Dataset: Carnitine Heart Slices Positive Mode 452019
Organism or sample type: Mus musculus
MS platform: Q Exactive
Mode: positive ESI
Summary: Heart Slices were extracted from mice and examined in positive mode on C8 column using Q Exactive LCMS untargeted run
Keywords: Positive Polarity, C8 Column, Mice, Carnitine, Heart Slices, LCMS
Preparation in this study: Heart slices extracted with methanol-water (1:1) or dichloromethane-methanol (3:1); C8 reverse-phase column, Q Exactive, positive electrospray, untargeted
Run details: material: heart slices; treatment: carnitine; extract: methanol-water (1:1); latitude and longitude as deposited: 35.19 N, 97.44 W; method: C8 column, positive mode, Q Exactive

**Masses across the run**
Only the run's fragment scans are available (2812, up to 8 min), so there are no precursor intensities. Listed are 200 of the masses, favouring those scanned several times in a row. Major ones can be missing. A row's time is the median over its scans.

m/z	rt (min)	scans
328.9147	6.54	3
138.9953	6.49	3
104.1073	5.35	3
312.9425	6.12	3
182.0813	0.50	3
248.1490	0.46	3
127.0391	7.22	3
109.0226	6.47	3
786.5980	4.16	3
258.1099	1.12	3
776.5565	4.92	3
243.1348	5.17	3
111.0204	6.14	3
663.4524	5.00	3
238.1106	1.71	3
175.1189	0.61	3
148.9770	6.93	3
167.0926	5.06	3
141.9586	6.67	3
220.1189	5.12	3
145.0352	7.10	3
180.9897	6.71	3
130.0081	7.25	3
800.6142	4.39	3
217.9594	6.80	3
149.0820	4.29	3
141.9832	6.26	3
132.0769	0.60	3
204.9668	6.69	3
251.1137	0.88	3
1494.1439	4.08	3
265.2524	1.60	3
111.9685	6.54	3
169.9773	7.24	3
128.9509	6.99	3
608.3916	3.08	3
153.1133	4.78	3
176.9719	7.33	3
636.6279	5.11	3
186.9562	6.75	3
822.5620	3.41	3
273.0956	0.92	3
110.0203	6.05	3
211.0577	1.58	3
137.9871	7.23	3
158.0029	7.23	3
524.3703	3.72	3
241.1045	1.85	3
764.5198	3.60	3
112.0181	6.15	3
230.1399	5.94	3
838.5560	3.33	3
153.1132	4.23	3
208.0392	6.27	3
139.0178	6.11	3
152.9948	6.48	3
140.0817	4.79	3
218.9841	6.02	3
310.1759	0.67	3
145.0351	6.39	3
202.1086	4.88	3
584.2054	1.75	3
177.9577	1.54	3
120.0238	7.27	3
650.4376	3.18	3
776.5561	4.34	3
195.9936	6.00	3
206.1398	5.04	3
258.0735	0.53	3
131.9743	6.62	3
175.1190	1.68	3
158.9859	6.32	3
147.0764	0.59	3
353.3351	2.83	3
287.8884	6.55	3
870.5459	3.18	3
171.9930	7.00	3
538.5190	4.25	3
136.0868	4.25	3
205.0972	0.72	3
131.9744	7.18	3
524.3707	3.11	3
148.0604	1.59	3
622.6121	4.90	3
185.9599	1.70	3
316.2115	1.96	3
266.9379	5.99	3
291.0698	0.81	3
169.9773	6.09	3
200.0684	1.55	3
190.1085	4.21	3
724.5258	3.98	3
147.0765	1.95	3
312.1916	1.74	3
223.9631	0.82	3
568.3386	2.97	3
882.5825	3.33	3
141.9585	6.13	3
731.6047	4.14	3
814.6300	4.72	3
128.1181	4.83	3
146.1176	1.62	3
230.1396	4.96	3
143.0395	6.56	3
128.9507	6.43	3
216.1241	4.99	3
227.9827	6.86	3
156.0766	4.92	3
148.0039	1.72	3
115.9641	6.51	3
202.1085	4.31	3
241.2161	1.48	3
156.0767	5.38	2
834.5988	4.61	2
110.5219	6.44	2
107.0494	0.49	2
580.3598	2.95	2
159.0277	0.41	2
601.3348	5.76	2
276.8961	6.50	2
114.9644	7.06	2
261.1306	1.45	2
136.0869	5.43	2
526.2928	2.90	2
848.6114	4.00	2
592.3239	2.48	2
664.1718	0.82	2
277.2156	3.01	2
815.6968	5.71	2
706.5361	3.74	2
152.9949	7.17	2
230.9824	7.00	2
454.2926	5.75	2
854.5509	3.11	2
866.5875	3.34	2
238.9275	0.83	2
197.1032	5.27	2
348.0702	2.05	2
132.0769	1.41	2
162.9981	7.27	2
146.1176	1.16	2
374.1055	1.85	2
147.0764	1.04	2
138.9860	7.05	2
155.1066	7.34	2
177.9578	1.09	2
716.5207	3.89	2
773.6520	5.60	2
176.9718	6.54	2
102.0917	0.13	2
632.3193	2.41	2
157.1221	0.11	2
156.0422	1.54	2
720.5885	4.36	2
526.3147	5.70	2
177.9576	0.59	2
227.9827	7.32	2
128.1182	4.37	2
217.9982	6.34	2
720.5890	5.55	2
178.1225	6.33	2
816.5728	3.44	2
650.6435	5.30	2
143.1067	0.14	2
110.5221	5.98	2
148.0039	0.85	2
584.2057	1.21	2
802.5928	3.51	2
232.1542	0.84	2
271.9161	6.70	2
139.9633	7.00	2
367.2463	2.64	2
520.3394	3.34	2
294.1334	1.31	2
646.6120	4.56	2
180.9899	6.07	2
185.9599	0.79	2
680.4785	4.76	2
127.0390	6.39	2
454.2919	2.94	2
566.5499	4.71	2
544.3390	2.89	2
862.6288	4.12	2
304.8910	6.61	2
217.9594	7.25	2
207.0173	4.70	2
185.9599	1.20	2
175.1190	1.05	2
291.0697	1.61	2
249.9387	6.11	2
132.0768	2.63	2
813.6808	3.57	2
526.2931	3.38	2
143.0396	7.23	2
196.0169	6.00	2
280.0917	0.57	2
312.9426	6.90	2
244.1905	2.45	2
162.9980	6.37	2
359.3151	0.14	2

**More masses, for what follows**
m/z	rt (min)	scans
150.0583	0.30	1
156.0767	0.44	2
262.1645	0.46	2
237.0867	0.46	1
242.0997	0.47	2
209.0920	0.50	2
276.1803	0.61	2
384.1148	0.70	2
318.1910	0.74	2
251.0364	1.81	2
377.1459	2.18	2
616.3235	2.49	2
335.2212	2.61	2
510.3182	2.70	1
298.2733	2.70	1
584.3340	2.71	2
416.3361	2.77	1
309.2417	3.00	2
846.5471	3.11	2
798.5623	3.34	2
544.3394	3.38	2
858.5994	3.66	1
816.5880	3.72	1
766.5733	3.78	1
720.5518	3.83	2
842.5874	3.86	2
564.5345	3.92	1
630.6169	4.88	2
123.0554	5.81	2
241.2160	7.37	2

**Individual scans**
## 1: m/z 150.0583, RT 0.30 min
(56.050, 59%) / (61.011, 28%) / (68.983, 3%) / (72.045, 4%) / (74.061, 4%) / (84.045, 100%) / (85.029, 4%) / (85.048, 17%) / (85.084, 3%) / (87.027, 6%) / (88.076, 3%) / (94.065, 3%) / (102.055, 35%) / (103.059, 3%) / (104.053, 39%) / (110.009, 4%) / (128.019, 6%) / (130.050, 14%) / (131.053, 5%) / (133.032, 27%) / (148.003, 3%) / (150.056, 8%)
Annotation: Tentative: Methionine (C5H11NO2S, [M+H]+), CSCCC(N)C(=O)O, or a close isomer. (Organic acids and derivatives / Carboxylic acids and derivatives).
Fragment ions: 56.050 C3H6N+ loss of C2H6O2S; 61.011 C2H5S+ loss of C3H7NO2; 74.061 C3H8NO+ loss of C2H4OS; 84.045 C4H6NO+; 85.029 C4H5O2+; 87.027 C4H7S+ loss of CH5NO2; 102.055 C4H8NO2+ loss of CH4S; 104.053 C4H10NS+ loss of CH2O2; 133.032 C5H9O2S+ loss of NH3

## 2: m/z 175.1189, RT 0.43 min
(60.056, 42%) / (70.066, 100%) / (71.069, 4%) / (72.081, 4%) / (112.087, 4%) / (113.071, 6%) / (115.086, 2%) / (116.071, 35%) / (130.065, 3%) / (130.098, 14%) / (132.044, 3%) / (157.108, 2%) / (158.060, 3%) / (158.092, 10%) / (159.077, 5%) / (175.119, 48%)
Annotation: [M+H]+, C6H14N4O2, N=C(N)NCCCC(N)C(=O)O, Arginine [level 2].
Fragment ions: 70.066 C4H8N+; 72.081 C4H10N+; 112.087 C5H10N3+ loss of CH5NO2; 115.086 C5H11N2O+ loss of CH4N2O; 116.071 C5H10NO2+ (piece *CCCC(N)C(=O)O); 130.098 C5H12N3O+ loss of CH3NO; 158.092 C6H12N3O2+ loss of NH3; 175.119 C6H15N4O2+ (precursor)

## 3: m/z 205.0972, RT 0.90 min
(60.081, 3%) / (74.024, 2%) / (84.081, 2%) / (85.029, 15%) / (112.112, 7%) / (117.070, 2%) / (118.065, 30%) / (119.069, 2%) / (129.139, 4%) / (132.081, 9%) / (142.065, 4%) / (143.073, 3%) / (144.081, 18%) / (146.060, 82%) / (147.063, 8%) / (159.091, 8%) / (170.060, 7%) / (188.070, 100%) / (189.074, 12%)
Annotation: Putatively Tryptophan (C11H12N2O2, [M+H]+): NC(Cc1c[nH]c2ccccc12)C(=O)O Could also be O=C(O)CNCc1c[nH]c2ccccc12. Belongs to Organoheterocyclic compounds > Indoles and derivatives.
Fragment ions: 74.024 C2H4NO2+; 117.070 C9H9+ loss of C2H4N2O2; 118.065 C8H8N+ loss of C3H5NO2; 132.081 C9H10N+ loss of C2H3NO2; 142.065 C10H8N+ loss of CH5NO2; 144.081 C10H10N+ loss of CH3NO2; 146.060 C9H8NO+ loss of C2H5NO; 159.091 C10H11N2+ loss of CH2O2; 170.060 C11H8NO+ loss of H2O + NH3; 188.070 C11H10NO2+ loss of NH3

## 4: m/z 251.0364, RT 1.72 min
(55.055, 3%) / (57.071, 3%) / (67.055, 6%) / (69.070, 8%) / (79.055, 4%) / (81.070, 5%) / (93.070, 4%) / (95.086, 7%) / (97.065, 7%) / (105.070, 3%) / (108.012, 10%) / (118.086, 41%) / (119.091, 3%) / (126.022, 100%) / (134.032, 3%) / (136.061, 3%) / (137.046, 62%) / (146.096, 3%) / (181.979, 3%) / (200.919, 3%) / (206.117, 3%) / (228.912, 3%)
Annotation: Likely Taurine, NCCS(=O)(=O)O (C2H7NO3S, [2M+H]+). Class: Organic sulfonic acids and derivatives. This ion alone may not settle the call.
Fragment ions: 108.012 C2H6NO2S+; 126.022 C2H8NO3S+; 137.046 C4H9O5+

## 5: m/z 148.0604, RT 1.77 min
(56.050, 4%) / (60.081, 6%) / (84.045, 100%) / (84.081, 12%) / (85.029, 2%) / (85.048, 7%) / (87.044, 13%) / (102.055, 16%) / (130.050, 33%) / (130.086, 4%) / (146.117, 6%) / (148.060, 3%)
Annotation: [M+H]+ of glutamic acid (C5H9NO4); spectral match. NC(CCC(=O)O)C(=O)O.
Fragment ions: 56.050 C3H6N+ loss of C2H4O4; 84.045 C4H6NO+ loss of CH2O2 + H2O; 85.029 C4H5O2+ loss of CH5NO2; 102.055 C4H8NO2+ loss of CH2O2; 130.050 C5H8NO3+ loss of H2O; 148.060 C5H10NO4+ (precursor)

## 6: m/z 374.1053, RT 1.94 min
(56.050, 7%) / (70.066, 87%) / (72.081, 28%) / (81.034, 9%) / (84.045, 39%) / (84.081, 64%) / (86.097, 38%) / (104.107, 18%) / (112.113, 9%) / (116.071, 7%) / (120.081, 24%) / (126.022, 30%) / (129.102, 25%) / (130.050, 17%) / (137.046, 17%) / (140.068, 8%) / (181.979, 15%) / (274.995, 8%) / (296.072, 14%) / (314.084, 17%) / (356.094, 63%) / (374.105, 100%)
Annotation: [M+Na]+ of C13H21NO10; a weak lead is CC(=O)NC1C(O)CC(O)(C(=O)O)OC1C(O)C(CO)OC(C)=O or something close to it. A better scan would help confirm this.
Fragment ions: 56.050 C3H6N+; 70.066 C4H8N+; 72.081 C4H10N+; 81.034 C5H5O+; 84.045 C4H6NO+; 84.081 C5H10N+; 86.097 C5H12N+; 104.107 C5H14NO+; 112.113 C7H14N+; 116.071 C5H10NO2+; 120.081 C8H10N+; 130.050 C5H8NO3+; 140.068 C5H11NNaO2+; 356.094 C13H19NNaO9+ loss of H2O; 374.105 C13H21NNaO10+ (precursor)

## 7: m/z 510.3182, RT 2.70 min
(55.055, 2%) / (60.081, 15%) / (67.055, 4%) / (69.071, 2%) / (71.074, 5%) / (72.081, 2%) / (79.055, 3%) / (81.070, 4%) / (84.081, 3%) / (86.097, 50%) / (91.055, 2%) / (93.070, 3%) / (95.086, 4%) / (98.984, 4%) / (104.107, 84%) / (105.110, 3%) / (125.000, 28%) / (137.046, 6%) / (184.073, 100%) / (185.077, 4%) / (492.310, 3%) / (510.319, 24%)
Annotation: Tentatively the lipid LPC 16:1;O (C24H48NO8P, [M+H]+).
Fragment ions: 60.081 C3H10N+; 81.070 C6H9+; 86.097 C5H12N+; 95.086 C7H11+; 98.984 H4O4P+; 104.107 C5H14NO+; 125.000 C2H6O4P+; 184.073 C5H15NO4P+; 510.319 C24H49NO8P+ (precursor)

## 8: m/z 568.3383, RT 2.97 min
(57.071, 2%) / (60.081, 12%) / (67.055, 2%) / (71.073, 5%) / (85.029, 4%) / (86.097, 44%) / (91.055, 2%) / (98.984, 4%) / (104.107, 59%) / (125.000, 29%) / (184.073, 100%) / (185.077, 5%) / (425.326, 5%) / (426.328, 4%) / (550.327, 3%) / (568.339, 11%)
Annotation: Level 3: LPC 22:6 | C30H50NO7P | [M+H]+.
Fragment ions: 60.081 C3H10N+; 85.029 C4H5O2+; 86.097 C5H12N+; 98.984 H4O4P+; 104.107 C5H14NO+; 125.000 C2H6O4P+; 184.073 C5H15NO4P+; 568.339 C30H51NO7P+ (precursor)

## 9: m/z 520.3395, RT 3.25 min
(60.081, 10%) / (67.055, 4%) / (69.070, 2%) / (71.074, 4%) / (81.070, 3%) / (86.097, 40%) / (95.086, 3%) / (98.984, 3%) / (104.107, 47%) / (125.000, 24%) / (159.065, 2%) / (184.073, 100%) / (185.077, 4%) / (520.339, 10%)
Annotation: lysophosphatidylcholine; LPC 18:2; C26H50NO7P; [M+H]+. Double-bond position and branching are not determined.
Fragment ions: 60.081 C3H10N+; 86.097 C5H12N+; 104.107 C5H14NO+; 125.000 C2H6O4P+; 184.073 C5H15NO4P+; 520.339 C26H51NO7P+ (precursor)

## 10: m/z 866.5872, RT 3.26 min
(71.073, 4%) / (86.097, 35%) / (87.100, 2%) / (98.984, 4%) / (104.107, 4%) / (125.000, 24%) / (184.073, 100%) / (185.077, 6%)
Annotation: Tentatively the lipid PC 40:6;O2 (C48H84NO10P, [M+H]+).
Fragment ions: 86.097 C5H12N+; 98.984 H4O4P+; 125.000 C2H6O4P+; 184.073 C5H15NO4P+

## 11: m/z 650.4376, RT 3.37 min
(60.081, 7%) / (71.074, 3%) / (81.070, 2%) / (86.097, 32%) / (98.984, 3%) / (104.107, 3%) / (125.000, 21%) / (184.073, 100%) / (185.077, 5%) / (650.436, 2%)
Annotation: Likely the lipid PC 25:1;O (C33H65NO9P, [M]+).
Fragment ions: 60.081 C3H10N+; 86.097 C5H12N+; 125.000 C2H6O4P+; 184.073 C5H15NO4P+; 650.436 C33H65NO9P+ (precursor)

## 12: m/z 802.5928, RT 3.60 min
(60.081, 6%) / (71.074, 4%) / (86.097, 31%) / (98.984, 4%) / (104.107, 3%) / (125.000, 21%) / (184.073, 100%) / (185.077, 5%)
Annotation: Lipid PC 36:2;O (C44H84NO9P, [M+H]+); chains and positions are not fixed.
Fragment ions: 60.081 C3H10N+; 86.097 C5H12N+; 125.000 C2H6O4P+; 184.073 C5H15NO4P+

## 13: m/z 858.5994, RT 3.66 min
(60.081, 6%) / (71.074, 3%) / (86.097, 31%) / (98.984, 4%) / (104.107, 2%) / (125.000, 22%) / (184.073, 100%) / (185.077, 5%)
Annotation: Lipid: PC 42:8 (C50H84NO8P, [M+H]+).
Fragment ions: 60.081 C3H10N+; 86.097 C5H12N+; 125.000 C2H6O4P+; 184.073 C5H15NO4P+

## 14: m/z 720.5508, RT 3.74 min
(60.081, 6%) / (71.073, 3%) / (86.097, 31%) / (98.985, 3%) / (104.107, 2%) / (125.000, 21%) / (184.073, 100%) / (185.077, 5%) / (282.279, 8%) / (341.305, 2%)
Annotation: PC 31:0, C39H78NO8P, [M+H]+; phosphatidylcholine by its class-specific fragments.
Fragment ions: 60.081 C3H10N+; 86.097 C5H12N+; 125.000 C2H6O4P+; 184.073 C5H15NO4P+; 282.279 C18H36NO+

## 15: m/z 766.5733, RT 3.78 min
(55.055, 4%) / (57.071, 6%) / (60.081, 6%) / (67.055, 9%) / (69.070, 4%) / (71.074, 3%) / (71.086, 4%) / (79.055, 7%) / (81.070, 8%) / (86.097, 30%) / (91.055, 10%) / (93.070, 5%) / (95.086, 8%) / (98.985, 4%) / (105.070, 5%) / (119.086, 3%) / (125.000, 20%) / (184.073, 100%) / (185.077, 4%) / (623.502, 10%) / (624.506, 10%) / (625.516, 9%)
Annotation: Lipid: PC O-36:5 (C44H80NO7P, [M+H]+).
Fragment ions: 55.055 C4H7+; 57.071 C4H9+; 60.081 C3H10N+; 67.055 C5H7+; 69.070 C5H9+; 71.086 C5H11+; 79.055 C6H7+; 81.070 C6H9+; 86.097 C5H12N+; 91.055 C7H7+; 93.070 C7H9+; 95.086 C7H11+; 105.070 C8H9+; 125.000 C2H6O4P+; 184.073 C5H15NO4P+; 625.516 C34H74O7P+

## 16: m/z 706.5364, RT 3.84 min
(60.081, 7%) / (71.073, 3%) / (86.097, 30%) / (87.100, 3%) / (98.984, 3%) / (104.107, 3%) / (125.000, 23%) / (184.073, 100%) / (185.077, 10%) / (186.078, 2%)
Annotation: Lipid: PC 30:0 (C38H76NO8P, [M+H]+).
Fragment ions: 60.081 C3H10N+; 86.097 C5H12N+; 125.000 C2H6O4P+; 184.073 C5H15NO4P+

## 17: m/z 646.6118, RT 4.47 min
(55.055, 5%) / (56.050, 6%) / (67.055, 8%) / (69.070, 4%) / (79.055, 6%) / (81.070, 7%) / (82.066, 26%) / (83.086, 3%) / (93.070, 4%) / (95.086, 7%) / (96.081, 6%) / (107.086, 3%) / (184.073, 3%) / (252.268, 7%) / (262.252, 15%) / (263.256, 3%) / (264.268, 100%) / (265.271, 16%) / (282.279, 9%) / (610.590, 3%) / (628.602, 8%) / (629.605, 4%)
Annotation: Level 3: Cer 18:1;O2/24:2 | C42H79NO3 | [M+H]+.
Fragment ions: 55.055 C4H7+; 56.050 C3H6N+; 67.055 C5H7+; 79.055 C6H7+; 81.070 C6H9+; 82.066 C5H8N+; 93.070 C7H9+; 95.086 C7H11+; 96.081 C6H10N+; 252.268 C17H34N+; 262.252 C18H32N+; 264.268 C18H34N+; 282.279 C18H36NO+; 628.602 C42H78NO2+ loss of H2O

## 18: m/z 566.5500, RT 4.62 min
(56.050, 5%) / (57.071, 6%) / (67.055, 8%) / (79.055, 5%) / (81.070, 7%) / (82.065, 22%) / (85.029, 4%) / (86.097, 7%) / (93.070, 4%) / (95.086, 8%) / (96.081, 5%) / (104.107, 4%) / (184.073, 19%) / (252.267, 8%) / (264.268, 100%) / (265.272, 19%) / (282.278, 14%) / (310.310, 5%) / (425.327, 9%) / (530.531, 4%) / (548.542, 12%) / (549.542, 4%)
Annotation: Tentative: Cer 18:1;O2/18:0 (C36H71NO3, [M+H]+). Belongs to ceramide.
Fragment ions: 56.050 C3H6N+; 57.071 C4H9+; 67.055 C5H7+; 79.055 C6H7+; 81.070 C6H9+; 82.065 C5H8N+; 93.070 C7H9+; 95.086 C7H11+; 96.081 C6H10N+; 264.268 C18H34N+

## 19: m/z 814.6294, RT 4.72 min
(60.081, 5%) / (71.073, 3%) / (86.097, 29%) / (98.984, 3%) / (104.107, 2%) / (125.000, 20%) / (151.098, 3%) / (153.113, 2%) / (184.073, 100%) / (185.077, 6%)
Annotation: [M+H]+ of PC 38:2, C46H88NO8P (rule-based lipid annotation).
Fragment ions: 60.081 C3H10N+; 86.097 C5H12N+; 125.000 C2H6O4P+; 184.073 C5H15NO4P+

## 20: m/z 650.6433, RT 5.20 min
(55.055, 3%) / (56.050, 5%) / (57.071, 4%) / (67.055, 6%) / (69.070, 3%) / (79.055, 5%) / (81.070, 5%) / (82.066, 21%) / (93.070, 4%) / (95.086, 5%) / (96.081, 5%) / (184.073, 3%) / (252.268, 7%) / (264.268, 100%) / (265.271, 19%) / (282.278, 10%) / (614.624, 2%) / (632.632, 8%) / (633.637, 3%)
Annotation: The fragments point to ceramide: Cer 18:1;O2/24:0, C42H83NO3, [M+H]+.
Fragment ions: 56.050 C3H6N+; 67.055 C5H7+; 79.055 C6H7+; 81.070 C6H9+; 82.066 C5H8N+; 93.070 C7H9+; 95.086 C7H11+; 96.081 C6H10N+; 252.268 C17H34N+; 264.268 C18H34N+; 632.632 C42H82NO2+ loss of H2O

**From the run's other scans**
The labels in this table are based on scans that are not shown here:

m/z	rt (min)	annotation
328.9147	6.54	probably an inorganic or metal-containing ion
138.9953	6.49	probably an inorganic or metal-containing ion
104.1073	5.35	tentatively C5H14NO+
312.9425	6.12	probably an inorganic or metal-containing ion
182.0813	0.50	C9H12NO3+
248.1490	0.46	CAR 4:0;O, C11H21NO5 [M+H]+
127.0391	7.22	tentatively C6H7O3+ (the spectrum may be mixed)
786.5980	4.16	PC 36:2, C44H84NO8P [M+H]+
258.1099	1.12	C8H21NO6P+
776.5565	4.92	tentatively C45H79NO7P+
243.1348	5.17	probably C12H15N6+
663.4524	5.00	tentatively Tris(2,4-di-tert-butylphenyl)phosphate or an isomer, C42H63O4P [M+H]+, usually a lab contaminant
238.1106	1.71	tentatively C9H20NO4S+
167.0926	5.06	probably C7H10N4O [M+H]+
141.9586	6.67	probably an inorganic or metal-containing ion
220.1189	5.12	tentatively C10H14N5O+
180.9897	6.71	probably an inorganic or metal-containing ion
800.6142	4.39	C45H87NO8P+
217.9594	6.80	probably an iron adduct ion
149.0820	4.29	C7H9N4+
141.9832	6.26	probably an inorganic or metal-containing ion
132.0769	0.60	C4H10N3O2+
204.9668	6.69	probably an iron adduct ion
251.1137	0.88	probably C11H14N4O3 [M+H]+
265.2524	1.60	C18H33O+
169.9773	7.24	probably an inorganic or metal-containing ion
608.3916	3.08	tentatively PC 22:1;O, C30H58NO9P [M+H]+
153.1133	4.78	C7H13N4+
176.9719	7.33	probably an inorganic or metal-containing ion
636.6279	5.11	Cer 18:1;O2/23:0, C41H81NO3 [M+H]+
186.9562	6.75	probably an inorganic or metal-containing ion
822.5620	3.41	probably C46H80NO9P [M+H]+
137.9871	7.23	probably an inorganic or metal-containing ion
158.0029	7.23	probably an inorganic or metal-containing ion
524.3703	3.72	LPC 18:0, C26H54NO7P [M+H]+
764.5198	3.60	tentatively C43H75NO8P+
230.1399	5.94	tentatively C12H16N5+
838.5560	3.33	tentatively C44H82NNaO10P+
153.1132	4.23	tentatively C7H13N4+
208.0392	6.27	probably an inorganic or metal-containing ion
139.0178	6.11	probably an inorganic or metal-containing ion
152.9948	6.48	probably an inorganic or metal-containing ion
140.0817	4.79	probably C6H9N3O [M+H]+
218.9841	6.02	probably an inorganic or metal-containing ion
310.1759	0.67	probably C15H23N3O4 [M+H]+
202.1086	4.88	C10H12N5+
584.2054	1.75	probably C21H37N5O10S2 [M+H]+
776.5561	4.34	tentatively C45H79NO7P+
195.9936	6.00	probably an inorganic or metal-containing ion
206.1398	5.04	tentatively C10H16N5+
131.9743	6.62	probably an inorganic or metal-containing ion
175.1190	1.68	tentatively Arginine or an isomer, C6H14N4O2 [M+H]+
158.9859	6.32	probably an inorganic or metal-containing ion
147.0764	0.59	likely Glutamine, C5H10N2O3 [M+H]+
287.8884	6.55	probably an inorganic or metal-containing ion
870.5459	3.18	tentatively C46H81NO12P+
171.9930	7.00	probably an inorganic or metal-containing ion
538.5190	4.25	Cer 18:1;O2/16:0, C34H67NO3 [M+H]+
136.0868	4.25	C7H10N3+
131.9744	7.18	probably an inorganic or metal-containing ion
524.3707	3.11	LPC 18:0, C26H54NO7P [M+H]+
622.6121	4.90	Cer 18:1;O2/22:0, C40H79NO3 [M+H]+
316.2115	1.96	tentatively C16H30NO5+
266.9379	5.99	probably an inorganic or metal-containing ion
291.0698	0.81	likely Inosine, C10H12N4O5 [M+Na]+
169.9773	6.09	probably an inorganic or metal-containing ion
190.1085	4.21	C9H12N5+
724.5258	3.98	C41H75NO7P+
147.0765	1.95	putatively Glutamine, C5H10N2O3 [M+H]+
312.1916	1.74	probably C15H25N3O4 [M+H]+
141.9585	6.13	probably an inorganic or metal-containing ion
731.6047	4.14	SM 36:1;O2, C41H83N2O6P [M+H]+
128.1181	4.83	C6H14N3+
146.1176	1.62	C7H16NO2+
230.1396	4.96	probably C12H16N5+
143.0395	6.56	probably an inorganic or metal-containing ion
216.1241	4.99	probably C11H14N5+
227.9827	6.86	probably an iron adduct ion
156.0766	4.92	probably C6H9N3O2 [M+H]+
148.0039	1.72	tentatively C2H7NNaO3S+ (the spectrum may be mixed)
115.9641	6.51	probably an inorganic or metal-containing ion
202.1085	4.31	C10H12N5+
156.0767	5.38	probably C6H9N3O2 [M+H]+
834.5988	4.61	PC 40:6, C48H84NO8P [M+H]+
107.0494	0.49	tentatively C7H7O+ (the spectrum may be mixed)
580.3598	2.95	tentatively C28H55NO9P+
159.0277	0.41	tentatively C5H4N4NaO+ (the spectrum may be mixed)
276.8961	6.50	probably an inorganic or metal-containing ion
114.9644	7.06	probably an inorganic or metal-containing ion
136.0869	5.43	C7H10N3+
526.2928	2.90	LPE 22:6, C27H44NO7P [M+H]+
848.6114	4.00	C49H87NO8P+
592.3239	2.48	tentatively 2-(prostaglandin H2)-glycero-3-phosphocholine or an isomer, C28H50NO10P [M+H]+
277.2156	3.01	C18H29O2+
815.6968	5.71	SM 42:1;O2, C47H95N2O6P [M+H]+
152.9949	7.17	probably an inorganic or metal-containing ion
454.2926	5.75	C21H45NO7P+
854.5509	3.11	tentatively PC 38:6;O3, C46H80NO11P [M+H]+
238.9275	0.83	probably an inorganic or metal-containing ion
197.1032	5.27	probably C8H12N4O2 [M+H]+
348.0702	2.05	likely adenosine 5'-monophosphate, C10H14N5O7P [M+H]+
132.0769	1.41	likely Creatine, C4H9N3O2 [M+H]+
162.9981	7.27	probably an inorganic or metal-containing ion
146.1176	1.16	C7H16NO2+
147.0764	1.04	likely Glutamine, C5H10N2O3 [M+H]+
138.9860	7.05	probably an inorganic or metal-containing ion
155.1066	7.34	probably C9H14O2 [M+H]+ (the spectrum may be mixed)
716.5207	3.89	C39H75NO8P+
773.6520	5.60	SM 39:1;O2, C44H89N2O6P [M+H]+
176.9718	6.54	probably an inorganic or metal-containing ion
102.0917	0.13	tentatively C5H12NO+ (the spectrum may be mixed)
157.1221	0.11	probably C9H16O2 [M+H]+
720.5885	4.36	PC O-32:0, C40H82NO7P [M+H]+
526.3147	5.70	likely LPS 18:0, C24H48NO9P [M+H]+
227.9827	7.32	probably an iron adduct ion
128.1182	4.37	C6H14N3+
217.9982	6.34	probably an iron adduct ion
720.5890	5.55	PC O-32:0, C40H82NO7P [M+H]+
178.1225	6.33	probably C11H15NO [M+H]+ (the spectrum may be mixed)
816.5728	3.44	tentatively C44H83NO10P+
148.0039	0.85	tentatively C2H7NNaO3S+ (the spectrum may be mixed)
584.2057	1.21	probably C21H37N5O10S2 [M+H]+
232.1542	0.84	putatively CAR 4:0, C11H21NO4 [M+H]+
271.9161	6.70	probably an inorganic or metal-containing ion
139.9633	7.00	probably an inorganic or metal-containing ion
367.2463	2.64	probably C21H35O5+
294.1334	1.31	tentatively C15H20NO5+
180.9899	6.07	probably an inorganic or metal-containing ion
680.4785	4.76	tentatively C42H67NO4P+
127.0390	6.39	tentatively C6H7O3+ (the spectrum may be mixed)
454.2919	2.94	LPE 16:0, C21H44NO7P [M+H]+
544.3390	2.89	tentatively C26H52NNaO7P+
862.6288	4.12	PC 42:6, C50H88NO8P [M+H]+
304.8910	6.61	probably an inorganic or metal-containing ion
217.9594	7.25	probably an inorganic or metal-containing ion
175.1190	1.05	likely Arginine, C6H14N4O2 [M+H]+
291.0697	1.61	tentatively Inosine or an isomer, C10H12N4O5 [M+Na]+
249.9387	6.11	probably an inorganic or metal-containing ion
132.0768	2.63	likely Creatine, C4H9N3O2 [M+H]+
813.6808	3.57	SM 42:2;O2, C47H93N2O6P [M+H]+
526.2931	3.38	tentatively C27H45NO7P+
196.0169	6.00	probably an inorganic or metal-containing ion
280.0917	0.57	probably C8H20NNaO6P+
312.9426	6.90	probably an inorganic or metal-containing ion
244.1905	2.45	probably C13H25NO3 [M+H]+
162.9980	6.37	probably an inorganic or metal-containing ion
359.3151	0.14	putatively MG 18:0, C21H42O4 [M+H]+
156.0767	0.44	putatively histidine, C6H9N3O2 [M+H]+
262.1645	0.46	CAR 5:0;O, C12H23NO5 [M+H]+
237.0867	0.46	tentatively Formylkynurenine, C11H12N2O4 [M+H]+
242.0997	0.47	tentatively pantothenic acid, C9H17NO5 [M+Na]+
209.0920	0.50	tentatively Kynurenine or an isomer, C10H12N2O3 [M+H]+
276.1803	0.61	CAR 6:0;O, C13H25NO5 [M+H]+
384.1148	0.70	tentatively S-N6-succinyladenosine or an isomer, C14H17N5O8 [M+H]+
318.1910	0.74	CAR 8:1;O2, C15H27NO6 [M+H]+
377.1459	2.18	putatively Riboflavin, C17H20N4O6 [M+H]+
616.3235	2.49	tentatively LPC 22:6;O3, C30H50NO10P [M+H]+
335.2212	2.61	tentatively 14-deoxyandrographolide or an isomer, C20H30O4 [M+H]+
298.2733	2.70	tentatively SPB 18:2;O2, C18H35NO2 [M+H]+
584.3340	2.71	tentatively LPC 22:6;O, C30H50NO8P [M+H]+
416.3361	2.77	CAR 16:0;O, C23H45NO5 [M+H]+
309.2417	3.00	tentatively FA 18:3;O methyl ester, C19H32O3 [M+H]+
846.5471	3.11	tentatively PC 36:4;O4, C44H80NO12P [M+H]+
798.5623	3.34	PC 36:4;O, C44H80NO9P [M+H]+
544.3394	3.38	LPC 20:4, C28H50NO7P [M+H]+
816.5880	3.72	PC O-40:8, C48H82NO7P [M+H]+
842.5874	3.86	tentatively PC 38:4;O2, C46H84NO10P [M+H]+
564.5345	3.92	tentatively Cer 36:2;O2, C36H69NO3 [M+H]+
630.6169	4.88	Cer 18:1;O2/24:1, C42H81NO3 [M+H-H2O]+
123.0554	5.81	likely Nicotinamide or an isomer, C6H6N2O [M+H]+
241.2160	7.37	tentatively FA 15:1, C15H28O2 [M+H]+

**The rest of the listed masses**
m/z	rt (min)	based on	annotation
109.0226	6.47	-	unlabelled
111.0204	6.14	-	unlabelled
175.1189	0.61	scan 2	putatively Arginine, C6H14N4O2 [M+H]+
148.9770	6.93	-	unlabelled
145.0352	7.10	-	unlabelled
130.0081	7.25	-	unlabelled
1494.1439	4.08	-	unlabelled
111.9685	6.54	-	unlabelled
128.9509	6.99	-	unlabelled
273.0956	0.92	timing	probably [M+Na]+ of the molecule that gives 251.1137 (C11H14N4O3)
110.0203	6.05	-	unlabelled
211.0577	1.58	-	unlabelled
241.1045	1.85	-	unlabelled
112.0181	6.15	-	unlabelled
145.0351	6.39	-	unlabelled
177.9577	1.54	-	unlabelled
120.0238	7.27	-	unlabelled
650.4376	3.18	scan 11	likely PC 25:1;O, C33H65NO9P [M]+
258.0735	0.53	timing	probably [M+K]+ of the molecule that gives 242.0997 (tentatively pantothenic acid)
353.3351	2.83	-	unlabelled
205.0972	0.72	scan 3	putatively Tryptophan or an isomer, C11H12N2O2 [M+H]+
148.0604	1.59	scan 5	putatively glutamic acid, C5H9NO4 [M+H]+
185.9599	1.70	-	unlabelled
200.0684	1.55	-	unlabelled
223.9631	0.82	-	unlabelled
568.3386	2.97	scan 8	LPC 22:6, C30H50NO7P [M+H]+
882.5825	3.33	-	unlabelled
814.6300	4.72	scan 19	PC 38:2, C46H88NO8P [M+H]+
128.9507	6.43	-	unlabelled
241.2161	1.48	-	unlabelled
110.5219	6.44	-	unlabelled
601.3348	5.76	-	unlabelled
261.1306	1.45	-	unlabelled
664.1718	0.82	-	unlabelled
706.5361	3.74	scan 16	PC 30:0, C38H76NO8P [M+H]+
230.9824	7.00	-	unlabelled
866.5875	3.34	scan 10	tentatively PC 40:6;O2, C48H84NO10P [M+H]+
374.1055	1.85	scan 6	tentatively CC(=O)NC1C(O)CC(O)(C(=O)O)OC1C(O)C(CO)OC(C)=O or an isomer, C13H21NO10 [M+Na]+
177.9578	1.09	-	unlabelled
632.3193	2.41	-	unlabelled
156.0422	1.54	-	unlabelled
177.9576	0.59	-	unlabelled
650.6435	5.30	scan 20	Cer 18:1;O2/24:0, C42H83NO3 [M+H]+
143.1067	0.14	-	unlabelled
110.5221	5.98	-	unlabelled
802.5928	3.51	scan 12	PC 36:2;O, C44H84NO9P [M+H]+
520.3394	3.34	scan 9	LPC 18:2, C26H50NO7P [M+H]+
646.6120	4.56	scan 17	Cer 18:1;O2/24:2, C42H79NO3 [M+H]+
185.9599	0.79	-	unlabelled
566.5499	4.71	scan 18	tentatively Cer 18:1;O2/18:0 or an isomer, C36H71NO3 [M+H]+
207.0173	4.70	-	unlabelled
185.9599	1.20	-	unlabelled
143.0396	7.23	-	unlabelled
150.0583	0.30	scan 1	tentatively Methionine or an isomer, C5H11NO2S [M+H]+
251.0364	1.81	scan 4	likely Taurine, C2H7NO3S [2M+H]+
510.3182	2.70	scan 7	tentatively LPC 16:1;O, C24H48NO8P [M+H]+
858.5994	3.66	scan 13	PC 42:8, C50H84NO8P [M+H]+
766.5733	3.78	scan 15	PC O-36:5, C44H80NO7P [M+H]+
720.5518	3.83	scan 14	PC 31:0, C39H78NO8P [M+H]+

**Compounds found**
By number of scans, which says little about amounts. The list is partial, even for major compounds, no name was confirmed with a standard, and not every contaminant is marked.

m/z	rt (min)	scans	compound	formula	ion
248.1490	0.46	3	CAR 4:0;O	C11H21NO5	[M+H]+
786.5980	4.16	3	PC 36:2	C44H84NO8P	[M+H]+
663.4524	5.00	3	tentatively Tris(2,4-di-tert-butylphenyl)phosphate or an isomer, usually a lab contaminant	C42H63O4P	[M+H]+
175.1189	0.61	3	putatively Arginine	C6H14N4O2	[M+H]+
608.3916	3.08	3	tentatively PC 22:1;O	C30H58NO9P	[M+H]+
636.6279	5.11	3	Cer 18:1;O2/23:0	C41H81NO3	[M+H]+
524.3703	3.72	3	LPC 18:0	C26H54NO7P	[M+H]+
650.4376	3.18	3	likely PC 25:1;O	C33H65NO9P	[M]+
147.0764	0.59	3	likely Glutamine	C5H10N2O3	[M+H]+
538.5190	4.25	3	Cer 18:1;O2/16:0	C34H67NO3	[M+H]+
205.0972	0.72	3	putatively Tryptophan or an isomer	C11H12N2O2	[M+H]+
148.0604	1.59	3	putatively glutamic acid	C5H9NO4	[M+H]+
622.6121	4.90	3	Cer 18:1;O2/22:0	C40H79NO3	[M+H]+
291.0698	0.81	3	likely Inosine	C10H12N4O5	[M+Na]+
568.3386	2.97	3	LPC 22:6	C30H50NO7P	[M+H]+
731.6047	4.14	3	SM 36:1;O2	C41H83N2O6P	[M+H]+
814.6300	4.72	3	PC 38:2	C46H88NO8P	[M+H]+
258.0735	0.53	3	tentatively pantothenic acid	C9H17NO5	probably [M+K]+
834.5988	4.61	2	PC 40:6	C48H84NO8P	[M+H]+
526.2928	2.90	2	LPE 22:6	C27H44NO7P	[M+H]+
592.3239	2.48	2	tentatively 2-(prostaglandin H2)-glycero-3-phosphocholine or an isomer	C28H50NO10P	[M+H]+
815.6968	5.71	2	SM 42:1;O2	C47H95N2O6P	[M+H]+
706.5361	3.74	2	PC 30:0	C38H76NO8P	[M+H]+
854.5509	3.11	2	tentatively PC 38:6;O3	C46H80NO11P	[M+H]+
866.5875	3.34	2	tentatively PC 40:6;O2	C48H84NO10P	[M+H]+
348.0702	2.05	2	likely adenosine 5'-monophosphate	C10H14N5O7P	[M+H]+
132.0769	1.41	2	likely Creatine	C4H9N3O2	[M+H]+
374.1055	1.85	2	tentatively CC(=O)NC1C(O)CC(O)(C(=O)O)OC1C(O)C(CO)OC(C)=O or an isomer	C13H21NO10	[M+Na]+
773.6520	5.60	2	SM 39:1;O2	C44H89N2O6P	[M+H]+
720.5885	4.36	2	PC O-32:0	C40H82NO7P	[M+H]+
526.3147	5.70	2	likely LPS 18:0	C24H48NO9P	[M+H]+
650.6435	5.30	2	Cer 18:1;O2/24:0	C42H83NO3	[M+H]+
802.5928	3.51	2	PC 36:2;O	C44H84NO9P	[M+H]+
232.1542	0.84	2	putatively CAR 4:0	C11H21NO4	[M+H]+
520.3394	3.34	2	LPC 18:2	C26H50NO7P	[M+H]+
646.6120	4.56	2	Cer 18:1;O2/24:2	C42H79NO3	[M+H]+
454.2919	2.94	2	LPE 16:0	C21H44NO7P	[M+H]+
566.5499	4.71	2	tentatively Cer 18:1;O2/18:0 or an isomer	C36H71NO3	[M+H]+
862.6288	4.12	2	PC 42:6	C50H88NO8P	[M+H]+
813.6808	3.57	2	SM 42:2;O2	C47H93N2O6P	[M+H]+
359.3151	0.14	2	putatively MG 18:0	C21H42O4	[M+H]+
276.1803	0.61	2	CAR 6:0;O	C13H25NO5	[M+H]+
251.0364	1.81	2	likely Taurine	C2H7NO3S	[2M+H]+
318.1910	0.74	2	CAR 8:1;O2	C15H27NO6	[M+H]+
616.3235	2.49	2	tentatively LPC 22:6;O3	C30H50NO10P	[M+H]+
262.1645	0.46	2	CAR 5:0;O	C12H23NO5	[M+H]+
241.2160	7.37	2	tentatively FA 15:1	C15H28O2	[M+H]+
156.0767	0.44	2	putatively histidine	C6H9N3O2	[M+H]+
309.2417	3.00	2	tentatively FA 18:3;O methyl ester	C19H32O3	[M+H]+
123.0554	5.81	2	likely Nicotinamide or an isomer	C6H6N2O	[M+H]+
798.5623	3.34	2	PC 36:4;O	C44H80NO9P	[M+H]+
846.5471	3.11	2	tentatively PC 36:4;O4	C44H80NO12P	[M+H]+
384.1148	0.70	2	tentatively S-N6-succinyladenosine or an isomer	C14H17N5O8	[M+H]+
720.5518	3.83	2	PC 31:0	C39H78NO8P	[M+H]+
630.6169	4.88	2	Cer 18:1;O2/24:1	C42H81NO3	[M+H-H2O]+
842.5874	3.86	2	tentatively PC 38:4;O2	C46H84NO10P	[M+H]+
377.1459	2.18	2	putatively Riboflavin	C17H20N4O6	[M+H]+
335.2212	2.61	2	tentatively 14-deoxyandrographolide or an isomer	C20H30O4	[M+H]+
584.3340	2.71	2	tentatively LPC 22:6;O	C30H50NO8P	[M+H]+
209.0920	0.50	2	tentatively Kynurenine or an isomer	C10H12N2O3	[M+H]+
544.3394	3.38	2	LPC 20:4	C28H50NO7P	[M+H]+
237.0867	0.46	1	tentatively Formylkynurenine	C11H12N2O4	[M+H]+
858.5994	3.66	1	PC 42:8	C50H84NO8P	[M+H]+
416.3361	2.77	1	CAR 16:0;O	C23H45NO5	[M+H]+
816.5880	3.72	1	PC O-40:8	C48H82NO7P	[M+H]+
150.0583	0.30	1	tentatively Methionine or an isomer	C5H11NO2S	[M+H]+
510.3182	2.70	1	tentatively LPC 16:1;O	C24H48NO8P	[M+H]+
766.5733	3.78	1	PC O-36:5	C44H80NO7P	[M+H]+
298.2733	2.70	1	tentatively SPB 18:2;O2	C18H35NO2	[M+H]+
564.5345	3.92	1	tentatively Cer 36:2;O2	C36H69NO3	[M+H]+